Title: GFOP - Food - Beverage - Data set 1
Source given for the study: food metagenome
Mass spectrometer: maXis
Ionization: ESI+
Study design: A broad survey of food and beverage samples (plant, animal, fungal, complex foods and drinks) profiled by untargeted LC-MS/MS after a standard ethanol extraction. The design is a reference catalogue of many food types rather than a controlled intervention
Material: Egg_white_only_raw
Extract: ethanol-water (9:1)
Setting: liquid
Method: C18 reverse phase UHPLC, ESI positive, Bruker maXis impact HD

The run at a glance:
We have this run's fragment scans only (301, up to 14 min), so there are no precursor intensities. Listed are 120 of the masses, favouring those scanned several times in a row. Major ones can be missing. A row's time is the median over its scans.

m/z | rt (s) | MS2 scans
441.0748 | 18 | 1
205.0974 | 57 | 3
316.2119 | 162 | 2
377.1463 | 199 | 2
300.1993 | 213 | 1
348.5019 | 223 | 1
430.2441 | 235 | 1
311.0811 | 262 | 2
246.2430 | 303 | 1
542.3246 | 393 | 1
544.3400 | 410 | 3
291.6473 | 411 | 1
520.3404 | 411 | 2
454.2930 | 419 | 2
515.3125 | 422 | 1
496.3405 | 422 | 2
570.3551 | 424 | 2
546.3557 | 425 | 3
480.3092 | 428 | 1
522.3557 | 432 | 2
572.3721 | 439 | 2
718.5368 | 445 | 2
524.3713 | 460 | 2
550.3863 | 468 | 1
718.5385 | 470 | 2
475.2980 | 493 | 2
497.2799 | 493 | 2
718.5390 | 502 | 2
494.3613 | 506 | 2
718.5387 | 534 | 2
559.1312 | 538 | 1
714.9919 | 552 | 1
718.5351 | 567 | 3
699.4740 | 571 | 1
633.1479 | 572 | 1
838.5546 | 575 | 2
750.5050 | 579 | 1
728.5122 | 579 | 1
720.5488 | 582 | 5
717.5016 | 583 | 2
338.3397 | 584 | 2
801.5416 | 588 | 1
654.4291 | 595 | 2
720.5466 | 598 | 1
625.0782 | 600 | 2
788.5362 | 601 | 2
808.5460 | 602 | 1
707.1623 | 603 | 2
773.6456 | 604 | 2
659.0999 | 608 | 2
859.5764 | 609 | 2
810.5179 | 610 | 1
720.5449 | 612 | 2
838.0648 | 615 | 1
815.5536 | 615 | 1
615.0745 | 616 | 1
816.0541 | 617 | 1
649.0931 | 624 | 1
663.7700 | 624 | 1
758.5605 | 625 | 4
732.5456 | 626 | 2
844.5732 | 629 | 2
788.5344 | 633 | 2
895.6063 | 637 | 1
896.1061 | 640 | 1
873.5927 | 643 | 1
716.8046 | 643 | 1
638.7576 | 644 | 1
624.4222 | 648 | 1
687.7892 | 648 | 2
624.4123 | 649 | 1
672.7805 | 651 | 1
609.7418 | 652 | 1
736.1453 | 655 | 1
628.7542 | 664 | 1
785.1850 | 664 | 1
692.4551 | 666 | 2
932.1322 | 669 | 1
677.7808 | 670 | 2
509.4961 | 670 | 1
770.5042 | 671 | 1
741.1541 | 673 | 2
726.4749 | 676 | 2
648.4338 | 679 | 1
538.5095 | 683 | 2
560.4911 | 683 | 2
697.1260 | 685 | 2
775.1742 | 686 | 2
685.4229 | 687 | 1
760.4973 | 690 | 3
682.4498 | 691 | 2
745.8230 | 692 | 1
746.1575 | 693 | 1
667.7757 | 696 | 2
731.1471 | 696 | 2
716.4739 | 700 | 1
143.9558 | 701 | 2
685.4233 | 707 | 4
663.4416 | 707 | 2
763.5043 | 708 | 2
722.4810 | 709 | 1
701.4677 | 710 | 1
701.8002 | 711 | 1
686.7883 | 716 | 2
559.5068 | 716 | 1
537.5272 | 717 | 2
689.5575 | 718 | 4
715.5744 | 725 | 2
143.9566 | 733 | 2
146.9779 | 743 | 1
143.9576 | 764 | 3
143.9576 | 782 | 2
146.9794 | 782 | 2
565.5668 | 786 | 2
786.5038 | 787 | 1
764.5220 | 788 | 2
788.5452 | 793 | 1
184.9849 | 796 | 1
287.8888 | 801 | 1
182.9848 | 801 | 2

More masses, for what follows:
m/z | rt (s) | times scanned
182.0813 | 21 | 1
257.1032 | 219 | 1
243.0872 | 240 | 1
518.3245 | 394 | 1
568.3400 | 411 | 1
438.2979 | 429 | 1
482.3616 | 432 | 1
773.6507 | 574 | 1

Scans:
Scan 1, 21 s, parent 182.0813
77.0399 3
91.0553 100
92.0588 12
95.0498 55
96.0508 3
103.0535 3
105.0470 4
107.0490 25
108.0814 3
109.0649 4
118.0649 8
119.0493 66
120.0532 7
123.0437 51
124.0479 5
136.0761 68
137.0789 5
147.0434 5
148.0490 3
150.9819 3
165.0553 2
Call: Neutral formula C9H11NO3 ([M+H]+); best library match Tyrosine, SMILES C(c1ccc(O)cc1)C(N)C(=O)O.
Peak assignments: m/z 95.0498 C6H7O+ (piece *c1ccc(O)cc1) | m/z 103.0535 C8H7+ loss of CH5NO3 | m/z 107.0490 C7H7O+ hydroxybenzyl | m/z 109.0649 C7H9O+ (piece *Cc1ccc(O)cc1) | m/z 118.0649 C8H8N+ loss of CH2O2 + H2O | m/z 119.0493 C8H7O+ loss of CH5NO2 | m/z 123.0437 C7H7O2+ loss of C2H5NO | m/z 136.0761 C8H10NO+ tyrosine immonium | m/z 147.0434 C9H7O2+ loss of H2O + NH3 | m/z 165.0553 C9H9O3+ loss of NH3

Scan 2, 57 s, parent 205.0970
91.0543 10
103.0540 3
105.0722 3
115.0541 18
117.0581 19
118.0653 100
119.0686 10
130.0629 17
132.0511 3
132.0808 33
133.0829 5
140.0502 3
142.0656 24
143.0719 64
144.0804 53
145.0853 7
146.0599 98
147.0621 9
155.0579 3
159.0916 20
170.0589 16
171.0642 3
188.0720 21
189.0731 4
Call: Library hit: Tryptophan; C11H12N2O2; [M+H]+; NC(Cc1c[nH]c2ccccc12)C(=O)O.
Peak assignments: m/z 91.0543 C7H7+ loss of C4H6N2O2 | m/z 115.0541 C9H7+ loss of C2H6N2O2 | m/z 117.0581 C8H7N+• | m/z 118.0653 C8H8N+ (piece *c1c[nH]c2ccccc12) | m/z 132.0808 C9H10N+ (piece *Cc1c[nH]c2ccccc12) | m/z 142.0656 C10H8N+ loss of CH5NO2 | m/z 144.0804 C10H10N+ loss of CH3NO2 | m/z 146.0599 C9H8NO+ loss of C2H5NO | m/z 159.0916 C10H11N2+ tryptophan immonium

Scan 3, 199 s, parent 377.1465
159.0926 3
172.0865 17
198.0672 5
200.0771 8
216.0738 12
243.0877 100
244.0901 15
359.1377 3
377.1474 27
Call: Neutral formula C17H20N4O6 ([M+H]+); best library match Riboflavin, SMILES Cc1cc2nc3c(O)nc(=O)nc-3n(CC(O)C(O)C(O)CO)c2cc1C. (Organoheterocyclic compounds / Pteridines and derivatives).
Peak assignments: m/z 172.0865 C10H10N3+ | m/z 243.0877 C12H11N4O2+ (piece *n1c2nc(=O)nc(O)c-2nc2cc(C)c(C)cc21) | m/z 377.1474 C17H21N4O6+ precursor

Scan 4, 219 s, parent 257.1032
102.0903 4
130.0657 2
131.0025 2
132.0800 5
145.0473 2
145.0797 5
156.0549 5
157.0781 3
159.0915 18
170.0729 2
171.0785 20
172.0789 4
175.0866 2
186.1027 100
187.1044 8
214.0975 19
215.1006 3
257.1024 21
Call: [M+H]+ of C13H12N4O2, probably Lumiflavin, Cc1cc2nc3c(O)nc(=O)nc-3n(C)c2cc1C. Confidence 0.79. Likely class: Pteridines and derivatives.
Ranked candidates for C13H12N4O2 [M+H]+: Lumiflavin, Cc1cc2nc3c(O)nc(=O)nc-3n(C)c2cc1C 0.79 | something else 0.21
Peak assignments: m/z 132.0800 C9H10N+ loss of C4H3N3O2 | m/z 156.0549 C9H6N3+ loss of C4H7NO2 | m/z 159.0915 C10H11N2+ loss of C3H2N2O2 | m/z 171.0785 C10H9N3+• | m/z 186.1027 C11H12N3+ loss of C2HNO2 | m/z 214.0975 C12H12N3O+ loss of HNCO | m/z 257.1024 C13H13N4O2+ precursor

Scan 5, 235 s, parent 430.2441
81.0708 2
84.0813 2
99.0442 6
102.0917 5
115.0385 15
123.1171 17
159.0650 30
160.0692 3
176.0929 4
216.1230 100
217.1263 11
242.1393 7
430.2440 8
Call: [M+H]+ of C21H35NO8, probably COC(=O)CCC(=O)OCCN1C(C)(C)CC(OC(=O)CCC(=O)OC)CC1(C)C. Confidence 0.78.
Ranked candidates for C21H35NO8 [M+H]+: COC(=O)CCC(=O)OCCN1C(C)(C)CC(OC(=O)CCC(=O)OC)CC1(C)C 0.78 | something else 0.22
Peak assignments: m/z 99.0442 C5H7O2+ | m/z 102.0917 C5H12NO+ | m/z 115.0385 C5H7O3+ (piece *C(=O)CCC(=O)OC) | m/z 123.1171 C9H15+ | m/z 159.0650 C7H11O4+ (piece *CCOC(=O)CCC(=O)OC) | m/z 216.1230 C10H18NO4+ | m/z 242.1393 C12H20NO4+ loss of C9H16O4 | m/z 430.2440 C21H36NO8+ precursor

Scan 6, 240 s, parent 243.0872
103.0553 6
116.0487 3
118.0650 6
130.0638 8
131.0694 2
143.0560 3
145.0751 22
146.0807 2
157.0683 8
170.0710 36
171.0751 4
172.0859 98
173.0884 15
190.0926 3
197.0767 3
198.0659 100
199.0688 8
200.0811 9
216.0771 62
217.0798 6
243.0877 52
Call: [M+H]+ of lumichrome (C12H10N4O2); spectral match. Cc1cc2nc3[nH]c(=O)[nH]c(=O)c3nc2cc1C.
Peak assignments: m/z 118.0650 C8H8N+ loss of C4H3N3O2 | m/z 145.0751 C9H9N2+ loss of C3H2N2O2 | m/z 170.0710 C10H8N3+ loss of C2H3NO2 | m/z 172.0859 C10H10N3+ loss of C2HNO2 | m/z 198.0659 C11H8N3O+ loss of CH3NO | m/z 200.0811 C11H10N3O+ loss of HNCO | m/z 216.0771 C11H10N3O2+ loss of HCN | m/z 243.0877 C12H11N4O2+ precursor

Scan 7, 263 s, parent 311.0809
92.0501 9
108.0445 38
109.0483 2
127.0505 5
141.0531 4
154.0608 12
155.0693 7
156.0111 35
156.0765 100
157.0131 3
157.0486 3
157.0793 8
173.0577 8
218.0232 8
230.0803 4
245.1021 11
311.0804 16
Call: [M+H]+ of C12H14N4O4S, probably Sulfadimethoxine, COc1cc(NS(=O)(=O)c2ccc(N)cc2)nc(OC)n1. Confidence 0.79.
Ranked candidates for C12H14N4O4S [M+H]+: Sulfadimethoxine, COc1cc(NS(=O)(=O)c2ccc(N)cc2)nc(OC)n1 0.79 | sulphamoprine, COc1cc(OC)nc(NS(=O)(=O)c2ccc(N)cc2)n1 0.09 | Sulfadoxine, COc1ncnc(NS(=O)(=O)c2ccc(N)cc2)c1OC 0.05 | something else 0.07
Peak assignments: m/z 92.0501 C6H6N+ (piece *c1ccc(N)cc1) | m/z 108.0445 C6H6NO+ | m/z 127.0505 C5H7N2O2+ loss of C7H8N2O2S | m/z 154.0608 C6H8N3O2+ (piece *Nc1cc(OC)nc(OC)n1) | m/z 156.0111 C6H6NO2S+ (piece *S(=O)(=O)c1ccc(N)cc1) | m/z 156.0765 C6H10N3O2+ (piece *Nc1cc(OC)nc(OC)n1) | m/z 218.0232 C6H8N3O4S+ (piece *S(=O)(=O)Nc1cc(OC)nc(OC)n1) | m/z 245.1021 C12H13N4O2+ loss of H2O2S | m/z 311.0804 C12H15N4O4S+ precursor

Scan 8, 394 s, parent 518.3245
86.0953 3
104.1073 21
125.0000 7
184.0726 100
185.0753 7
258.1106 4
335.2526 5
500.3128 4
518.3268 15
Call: [M+H]+ of LPC 18:3, C26H48NO7P (rule-based lipid annotation).
Peak assignments: m/z 104.1073 C5H14NO+ | m/z 125.0000 C2H6O4P+ | m/z 258.1106 C8H21NO6P+ | m/z 518.3268 C26H49NO7P+ precursor

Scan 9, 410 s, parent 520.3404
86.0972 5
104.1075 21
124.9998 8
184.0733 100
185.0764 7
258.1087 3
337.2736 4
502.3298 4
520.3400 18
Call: Level 3: LPC 18:2 | C26H50NO7P | [M+H]+.
Peak assignments: m/z 86.0972 C5H12N+ | m/z 104.1075 C5H14NO+ | m/z 124.9998 C2H6O4P+ | m/z 520.3400 C26H51NO7P+ precursor

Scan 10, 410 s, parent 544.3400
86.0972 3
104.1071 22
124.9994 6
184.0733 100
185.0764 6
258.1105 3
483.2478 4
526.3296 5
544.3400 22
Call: lysophosphatidylcholine; LPC 20:4; C28H50NO7P; [M+H]+. The chain is known only by its carbons and double bonds.
Peak assignments: m/z 104.1071 C5H14NO+ | m/z 124.9994 C2H6O4P+ | m/z 526.3296 C28H49NO6P+ loss of H2O | m/z 544.3400 C28H51NO7P+ precursor

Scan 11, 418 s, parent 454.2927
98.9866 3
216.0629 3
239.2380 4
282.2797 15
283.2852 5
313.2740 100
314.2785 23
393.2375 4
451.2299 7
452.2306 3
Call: LPE 16:0, C21H44NO7P, [M+H]+; lysophosphatidylethanolamine by its class-specific fragments.
Peak assignments: m/z 282.2797 C18H36NO+ loss of C3H9O6P | m/z 313.2740 C19H37O3+ loss of C2H8NO4P

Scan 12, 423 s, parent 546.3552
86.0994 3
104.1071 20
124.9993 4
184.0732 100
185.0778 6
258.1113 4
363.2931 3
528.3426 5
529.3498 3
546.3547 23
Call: lysophosphatidylcholine; LPC 20:3; C28H52NO7P; [M+H]+. Double-bond position and branching are not determined.
Peak assignments: m/z 104.1071 C5H14NO+ | m/z 258.1113 C15H16NO3+ | m/z 528.3426 C28H51NO6P+ loss of H2O | m/z 546.3547 C28H53NO7P+ precursor

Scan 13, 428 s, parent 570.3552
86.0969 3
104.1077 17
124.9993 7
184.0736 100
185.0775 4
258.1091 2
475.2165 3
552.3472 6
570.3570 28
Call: [M+H]+ of LPC 22:5, C30H52NO7P (rule-based lipid annotation). Double-bond position and branching are not determined.
Peak assignments: m/z 104.1077 C5H14NO+ | m/z 124.9993 C2H6O4P+ | m/z 552.3472 C30H51NO6P+ loss of H2O | m/z 570.3570 C30H53NO7P+ precursor

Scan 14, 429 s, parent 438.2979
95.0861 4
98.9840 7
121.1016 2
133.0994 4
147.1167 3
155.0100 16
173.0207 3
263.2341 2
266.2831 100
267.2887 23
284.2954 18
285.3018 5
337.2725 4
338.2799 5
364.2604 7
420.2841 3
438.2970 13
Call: [M+H]+ of C21H44NO6P. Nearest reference: LPE O-16:1; the fit is partial. Compound class: ether lysophosphatidylethanolamine.
Peak assignments: m/z 95.0861 C7H11+ | m/z 98.9840 H4O4P+ | m/z 155.0100 C3H8O5P+ | m/z 266.2831 C18H36N+ loss of C3H9O6P | m/z 284.2954 C18H38NO+ loss of C3H7O5P | m/z 364.2604 C18H39NO4P+ loss of C3H6O2 | m/z 438.2970 C21H45NO6P+ precursor

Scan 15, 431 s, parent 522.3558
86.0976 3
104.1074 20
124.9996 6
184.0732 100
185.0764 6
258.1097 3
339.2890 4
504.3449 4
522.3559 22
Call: LPC 18:1, C26H52NO7P, [M+H]+; lysophosphatidylcholine by its class-specific fragments. Double-bond position and branching are not determined.
Peak assignments: m/z 104.1074 C5H14NO+ | m/z 124.9996 C2H6O4P+ | m/z 339.2890 C21H39O3+ loss of C5H14NO4P | m/z 504.3449 C26H51NO6P+ loss of H2O | m/z 522.3559 C26H53NO7P+ precursor

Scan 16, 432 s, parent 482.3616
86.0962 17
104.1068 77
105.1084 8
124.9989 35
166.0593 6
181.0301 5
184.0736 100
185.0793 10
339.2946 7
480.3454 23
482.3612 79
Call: Probably LPC O-16:0, C24H52NO6P, as [M+H]+. Confidence 0.75.
Peak assignments: m/z 86.0962 C5H12N+ | m/z 104.1068 C5H14NO+ | m/z 124.9989 C2H6O4P+ | m/z 482.3612 C24H53NO6P+ precursor

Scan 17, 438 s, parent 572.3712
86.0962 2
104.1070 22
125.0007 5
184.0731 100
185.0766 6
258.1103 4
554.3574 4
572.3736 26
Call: [M+H]+ of LPC 22:4, C30H54NO7P (rule-based lipid annotation).
Peak assignments: m/z 104.1070 C5H14NO+ | m/z 125.0007 C2H6O4P+ | m/z 258.1103 C8H21NO6P+ | m/z 572.3736 C30H55NO7P+ precursor

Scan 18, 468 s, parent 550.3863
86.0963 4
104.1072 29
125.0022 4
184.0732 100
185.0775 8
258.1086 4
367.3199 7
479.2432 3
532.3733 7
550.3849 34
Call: Level 3: LPC 20:1 | C28H56NO7P | [M+H]+.
Peak assignments: m/z 104.1072 C5H14NO+ | m/z 367.3199 C23H43O3+ loss of C5H14NO4P | m/z 550.3849 C28H57NO7P+ precursor

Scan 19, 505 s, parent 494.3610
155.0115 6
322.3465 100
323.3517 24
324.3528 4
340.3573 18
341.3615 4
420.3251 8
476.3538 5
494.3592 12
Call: LPE O-20:1, C25H52NO6P, [M+H]+ (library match). The chain is known only by its carbons and double bonds.
Peak assignments: m/z 322.3465 C22H44N+ loss of C3H9O6P | m/z 340.3573 C22H46NO+ loss of C3H7O5P | m/z 420.3251 C22H47NO4P+ loss of C3H6O2 | m/z 494.3592 C25H53NO6P+ precursor

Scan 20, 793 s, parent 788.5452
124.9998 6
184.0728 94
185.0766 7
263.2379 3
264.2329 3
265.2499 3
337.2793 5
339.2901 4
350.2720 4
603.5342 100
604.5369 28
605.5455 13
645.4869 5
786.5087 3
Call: PS 36:2, C42H78NO10P, [M+H]+; phosphatidylserine by its class-specific fragments.
Peak assignments: m/z 603.5342 C39H71O4+ loss of C3H8NO6P | m/z 645.4869 C36H70O7P+ loss of C6H9NO3

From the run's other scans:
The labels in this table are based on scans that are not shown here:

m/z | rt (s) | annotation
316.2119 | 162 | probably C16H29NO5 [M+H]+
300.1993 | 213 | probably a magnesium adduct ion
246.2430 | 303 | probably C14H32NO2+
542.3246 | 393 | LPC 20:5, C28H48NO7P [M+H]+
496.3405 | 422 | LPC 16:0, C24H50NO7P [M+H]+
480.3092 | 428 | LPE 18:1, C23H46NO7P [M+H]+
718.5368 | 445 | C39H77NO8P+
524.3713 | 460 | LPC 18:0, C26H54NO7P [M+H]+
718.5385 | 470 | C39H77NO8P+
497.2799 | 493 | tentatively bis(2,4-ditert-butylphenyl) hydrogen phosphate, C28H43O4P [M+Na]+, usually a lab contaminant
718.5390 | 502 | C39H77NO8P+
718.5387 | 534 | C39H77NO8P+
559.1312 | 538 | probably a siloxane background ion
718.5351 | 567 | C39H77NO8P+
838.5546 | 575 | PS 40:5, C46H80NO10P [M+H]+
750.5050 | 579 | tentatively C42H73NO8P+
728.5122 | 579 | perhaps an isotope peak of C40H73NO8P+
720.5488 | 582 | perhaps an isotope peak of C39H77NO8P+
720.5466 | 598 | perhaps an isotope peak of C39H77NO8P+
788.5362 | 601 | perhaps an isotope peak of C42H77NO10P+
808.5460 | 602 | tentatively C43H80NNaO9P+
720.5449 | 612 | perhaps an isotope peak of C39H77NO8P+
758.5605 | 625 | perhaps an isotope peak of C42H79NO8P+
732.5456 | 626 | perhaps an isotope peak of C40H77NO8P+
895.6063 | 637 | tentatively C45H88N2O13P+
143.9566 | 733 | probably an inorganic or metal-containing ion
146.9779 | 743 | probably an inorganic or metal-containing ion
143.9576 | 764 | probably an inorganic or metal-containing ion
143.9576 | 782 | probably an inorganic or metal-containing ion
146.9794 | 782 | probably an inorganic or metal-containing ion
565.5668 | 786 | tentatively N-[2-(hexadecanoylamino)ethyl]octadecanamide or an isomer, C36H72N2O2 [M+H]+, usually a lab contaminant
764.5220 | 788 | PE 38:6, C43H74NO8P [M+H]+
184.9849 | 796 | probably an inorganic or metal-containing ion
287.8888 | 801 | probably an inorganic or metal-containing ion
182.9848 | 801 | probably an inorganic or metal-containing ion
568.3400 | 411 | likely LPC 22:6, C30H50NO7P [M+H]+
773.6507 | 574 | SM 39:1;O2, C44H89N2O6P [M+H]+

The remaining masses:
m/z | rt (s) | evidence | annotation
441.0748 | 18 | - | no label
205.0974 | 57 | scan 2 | putatively Tryptophan, C11H12N2O2 [M+H]+
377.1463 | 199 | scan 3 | putatively Riboflavin, C17H20N4O6 [M+H]+
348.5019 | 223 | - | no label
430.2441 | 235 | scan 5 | likely COC(=O)CCC(=O)OCCN1C(C)(C)CC(OC(=O)CCC(=O)OC)CC1(C)C, C21H35NO8 [M+H]+, usually a lab contaminant
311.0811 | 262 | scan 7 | likely Sulfadimethoxine, C12H14N4O4S [M+H]+, often an added standard
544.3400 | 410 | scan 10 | LPC 20:4, C28H50NO7P [M+H]+
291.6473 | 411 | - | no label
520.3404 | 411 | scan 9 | LPC 18:2, C26H50NO7P [M+H]+
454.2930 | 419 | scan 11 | LPE 16:0, C21H44NO7P [M+H]+
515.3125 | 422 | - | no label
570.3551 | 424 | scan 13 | LPC 22:5, C30H52NO7P [M+H]+
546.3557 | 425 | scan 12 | LPC 20:3, C28H52NO7P [M+H]+
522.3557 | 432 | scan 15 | LPC 18:1, C26H52NO7P [M+H]+
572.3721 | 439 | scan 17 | LPC 22:4, C30H54NO7P [M+H]+
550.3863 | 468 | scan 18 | LPC 20:1, C28H56NO7P [M+H]+
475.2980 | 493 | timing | probably [M+H]+ of the molecule that gives 497.2799 (C28H43O4P), usually a lab contaminant
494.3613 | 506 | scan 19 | putatively LPE O-20:1, C25H52NO6P [M+H]+
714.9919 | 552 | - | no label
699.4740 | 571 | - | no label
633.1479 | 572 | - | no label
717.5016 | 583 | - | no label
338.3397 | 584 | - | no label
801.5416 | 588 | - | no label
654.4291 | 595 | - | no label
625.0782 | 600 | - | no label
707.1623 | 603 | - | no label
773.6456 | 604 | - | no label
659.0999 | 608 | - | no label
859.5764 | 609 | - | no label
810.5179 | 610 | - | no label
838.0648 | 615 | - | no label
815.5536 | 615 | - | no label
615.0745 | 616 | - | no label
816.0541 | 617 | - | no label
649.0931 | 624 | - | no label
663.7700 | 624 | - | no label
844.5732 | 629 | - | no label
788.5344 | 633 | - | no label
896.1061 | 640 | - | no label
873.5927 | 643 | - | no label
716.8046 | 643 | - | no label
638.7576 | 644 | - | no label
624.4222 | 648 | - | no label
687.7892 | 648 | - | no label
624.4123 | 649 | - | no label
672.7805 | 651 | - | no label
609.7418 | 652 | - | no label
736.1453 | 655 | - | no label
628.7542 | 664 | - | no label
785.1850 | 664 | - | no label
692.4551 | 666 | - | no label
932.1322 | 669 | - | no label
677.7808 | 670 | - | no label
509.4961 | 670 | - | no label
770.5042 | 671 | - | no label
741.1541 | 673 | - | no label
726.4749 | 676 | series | likely an ethoxylated polymer, one of a series 44.026 Da apart in neutral mass
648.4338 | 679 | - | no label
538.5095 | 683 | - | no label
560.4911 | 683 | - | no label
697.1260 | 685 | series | likely an ethoxylated polymer, one of a series 44.026 Da apart in neutral mass
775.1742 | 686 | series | likely an ethoxylated polymer, one of a series 44.026 Da apart in neutral mass
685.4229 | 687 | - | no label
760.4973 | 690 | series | likely an ethoxylated polymer, one of a series 44.026 Da apart in neutral mass
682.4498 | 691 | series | likely an ethoxylated polymer, one of a series 44.026 Da apart in neutral mass
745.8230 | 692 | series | likely an ethoxylated polymer, one of a series 44.026 Da apart in neutral mass
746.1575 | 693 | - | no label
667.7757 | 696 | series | likely an ethoxylated polymer, one of a series 44.026 Da apart in neutral mass
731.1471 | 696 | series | likely an ethoxylated polymer, one of a series 44.026 Da apart in neutral mass
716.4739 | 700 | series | likely an ethoxylated polymer, one of a series 44.026 Da apart in neutral mass
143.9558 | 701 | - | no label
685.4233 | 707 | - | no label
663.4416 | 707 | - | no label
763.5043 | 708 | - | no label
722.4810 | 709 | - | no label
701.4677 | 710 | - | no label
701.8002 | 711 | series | likely an ethoxylated polymer, one of a series 44.026 Da apart in neutral mass
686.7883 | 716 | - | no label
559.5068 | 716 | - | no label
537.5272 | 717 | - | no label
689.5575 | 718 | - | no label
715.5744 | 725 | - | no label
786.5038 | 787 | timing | probably [M+Na]+ of the molecule that gives 764.5220 (PE 38:6)
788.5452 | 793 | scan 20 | PS 36:2, C42H78NO10P [M+H]+
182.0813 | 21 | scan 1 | putatively Tyrosine, C9H11NO3 [M+H]+
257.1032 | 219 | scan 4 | likely Lumiflavin, C13H12N4O2 [M+H]+
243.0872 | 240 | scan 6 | putatively lumichrome, C12H10N4O2 [M+H]+
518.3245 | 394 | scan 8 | LPC 18:3, C26H48NO7P [M+H]+
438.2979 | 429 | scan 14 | tentatively LPE O-16:1 or an isomer, C21H44NO6P [M+H]+
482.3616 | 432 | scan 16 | likely LPC O-16:0, C24H52NO6P [M+H]+

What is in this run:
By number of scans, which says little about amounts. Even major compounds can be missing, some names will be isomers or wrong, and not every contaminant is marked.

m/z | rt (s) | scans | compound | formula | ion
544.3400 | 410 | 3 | LPC 20:4 | C28H50NO7P | [M+H]+
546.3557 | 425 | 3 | LPC 20:3 | C28H52NO7P | [M+H]+
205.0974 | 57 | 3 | putatively Tryptophan | C11H12N2O2 | [M+H]+
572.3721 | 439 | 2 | LPC 22:4 | C30H54NO7P | [M+H]+
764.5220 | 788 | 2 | PE 38:6 | C43H74NO8P | [M+H]+
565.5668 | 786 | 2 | tentatively N-[2-(hexadecanoylamino)ethyl]octadecanamide or an isomer, usually a lab contaminant | C36H72N2O2 | [M+H]+
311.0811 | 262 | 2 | likely Sulfadimethoxine, often an added standard | C12H14N4O4S | [M+H]+
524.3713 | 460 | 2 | LPC 18:0 | C26H54NO7P | [M+H]+
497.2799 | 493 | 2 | tentatively bis(2,4-ditert-butylphenyl) hydrogen phosphate, usually a lab contaminant | C28H43O4P | [M+Na]+
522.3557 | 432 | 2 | LPC 18:1 | C26H52NO7P | [M+H]+
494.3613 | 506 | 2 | putatively LPE O-20:1 | C25H52NO6P | [M+H]+
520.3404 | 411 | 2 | LPC 18:2 | C26H50NO7P | [M+H]+
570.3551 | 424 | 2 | LPC 22:5 | C30H52NO7P | [M+H]+
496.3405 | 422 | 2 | LPC 16:0 | C24H50NO7P | [M+H]+
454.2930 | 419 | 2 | LPE 16:0 | C21H44NO7P | [M+H]+
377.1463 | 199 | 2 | putatively Riboflavin | C17H20N4O6 | [M+H]+
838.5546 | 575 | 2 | PS 40:5 | C46H80NO10P | [M+H]+
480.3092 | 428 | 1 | LPE 18:1 | C23H46NO7P | [M+H]+
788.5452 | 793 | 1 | PS 36:2 | C42H78NO10P | [M+H]+
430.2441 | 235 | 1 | likely COC(=O)CCC(=O)OCCN1C(C)(C)CC(OC(=O)CCC(=O)OC)CC1(C)C, usually a lab contaminant | C21H35NO8 | [M+H]+
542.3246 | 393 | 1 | LPC 20:5 | C28H48NO7P | [M+H]+
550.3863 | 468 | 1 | LPC 20:1 | C28H56NO7P | [M+H]+
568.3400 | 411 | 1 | likely LPC 22:6 | C30H50NO7P | [M+H]+
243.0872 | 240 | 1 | putatively lumichrome | C12H10N4O2 | [M+H]+
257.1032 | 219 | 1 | likely Lumiflavin | C13H12N4O2 | [M+H]+
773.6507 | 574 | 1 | SM 39:1;O2 | C44H89N2O6P | [M+H]+
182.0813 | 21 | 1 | putatively Tyrosine | C9H11NO3 | [M+H]+
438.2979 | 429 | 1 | tentatively LPE O-16:1 or an isomer | C21H44NO6P | [M+H]+
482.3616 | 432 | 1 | likely LPC O-16:0 | C24H52NO6P | [M+H]+
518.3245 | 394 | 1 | LPC 18:3 | C26H48NO7P | [M+H]+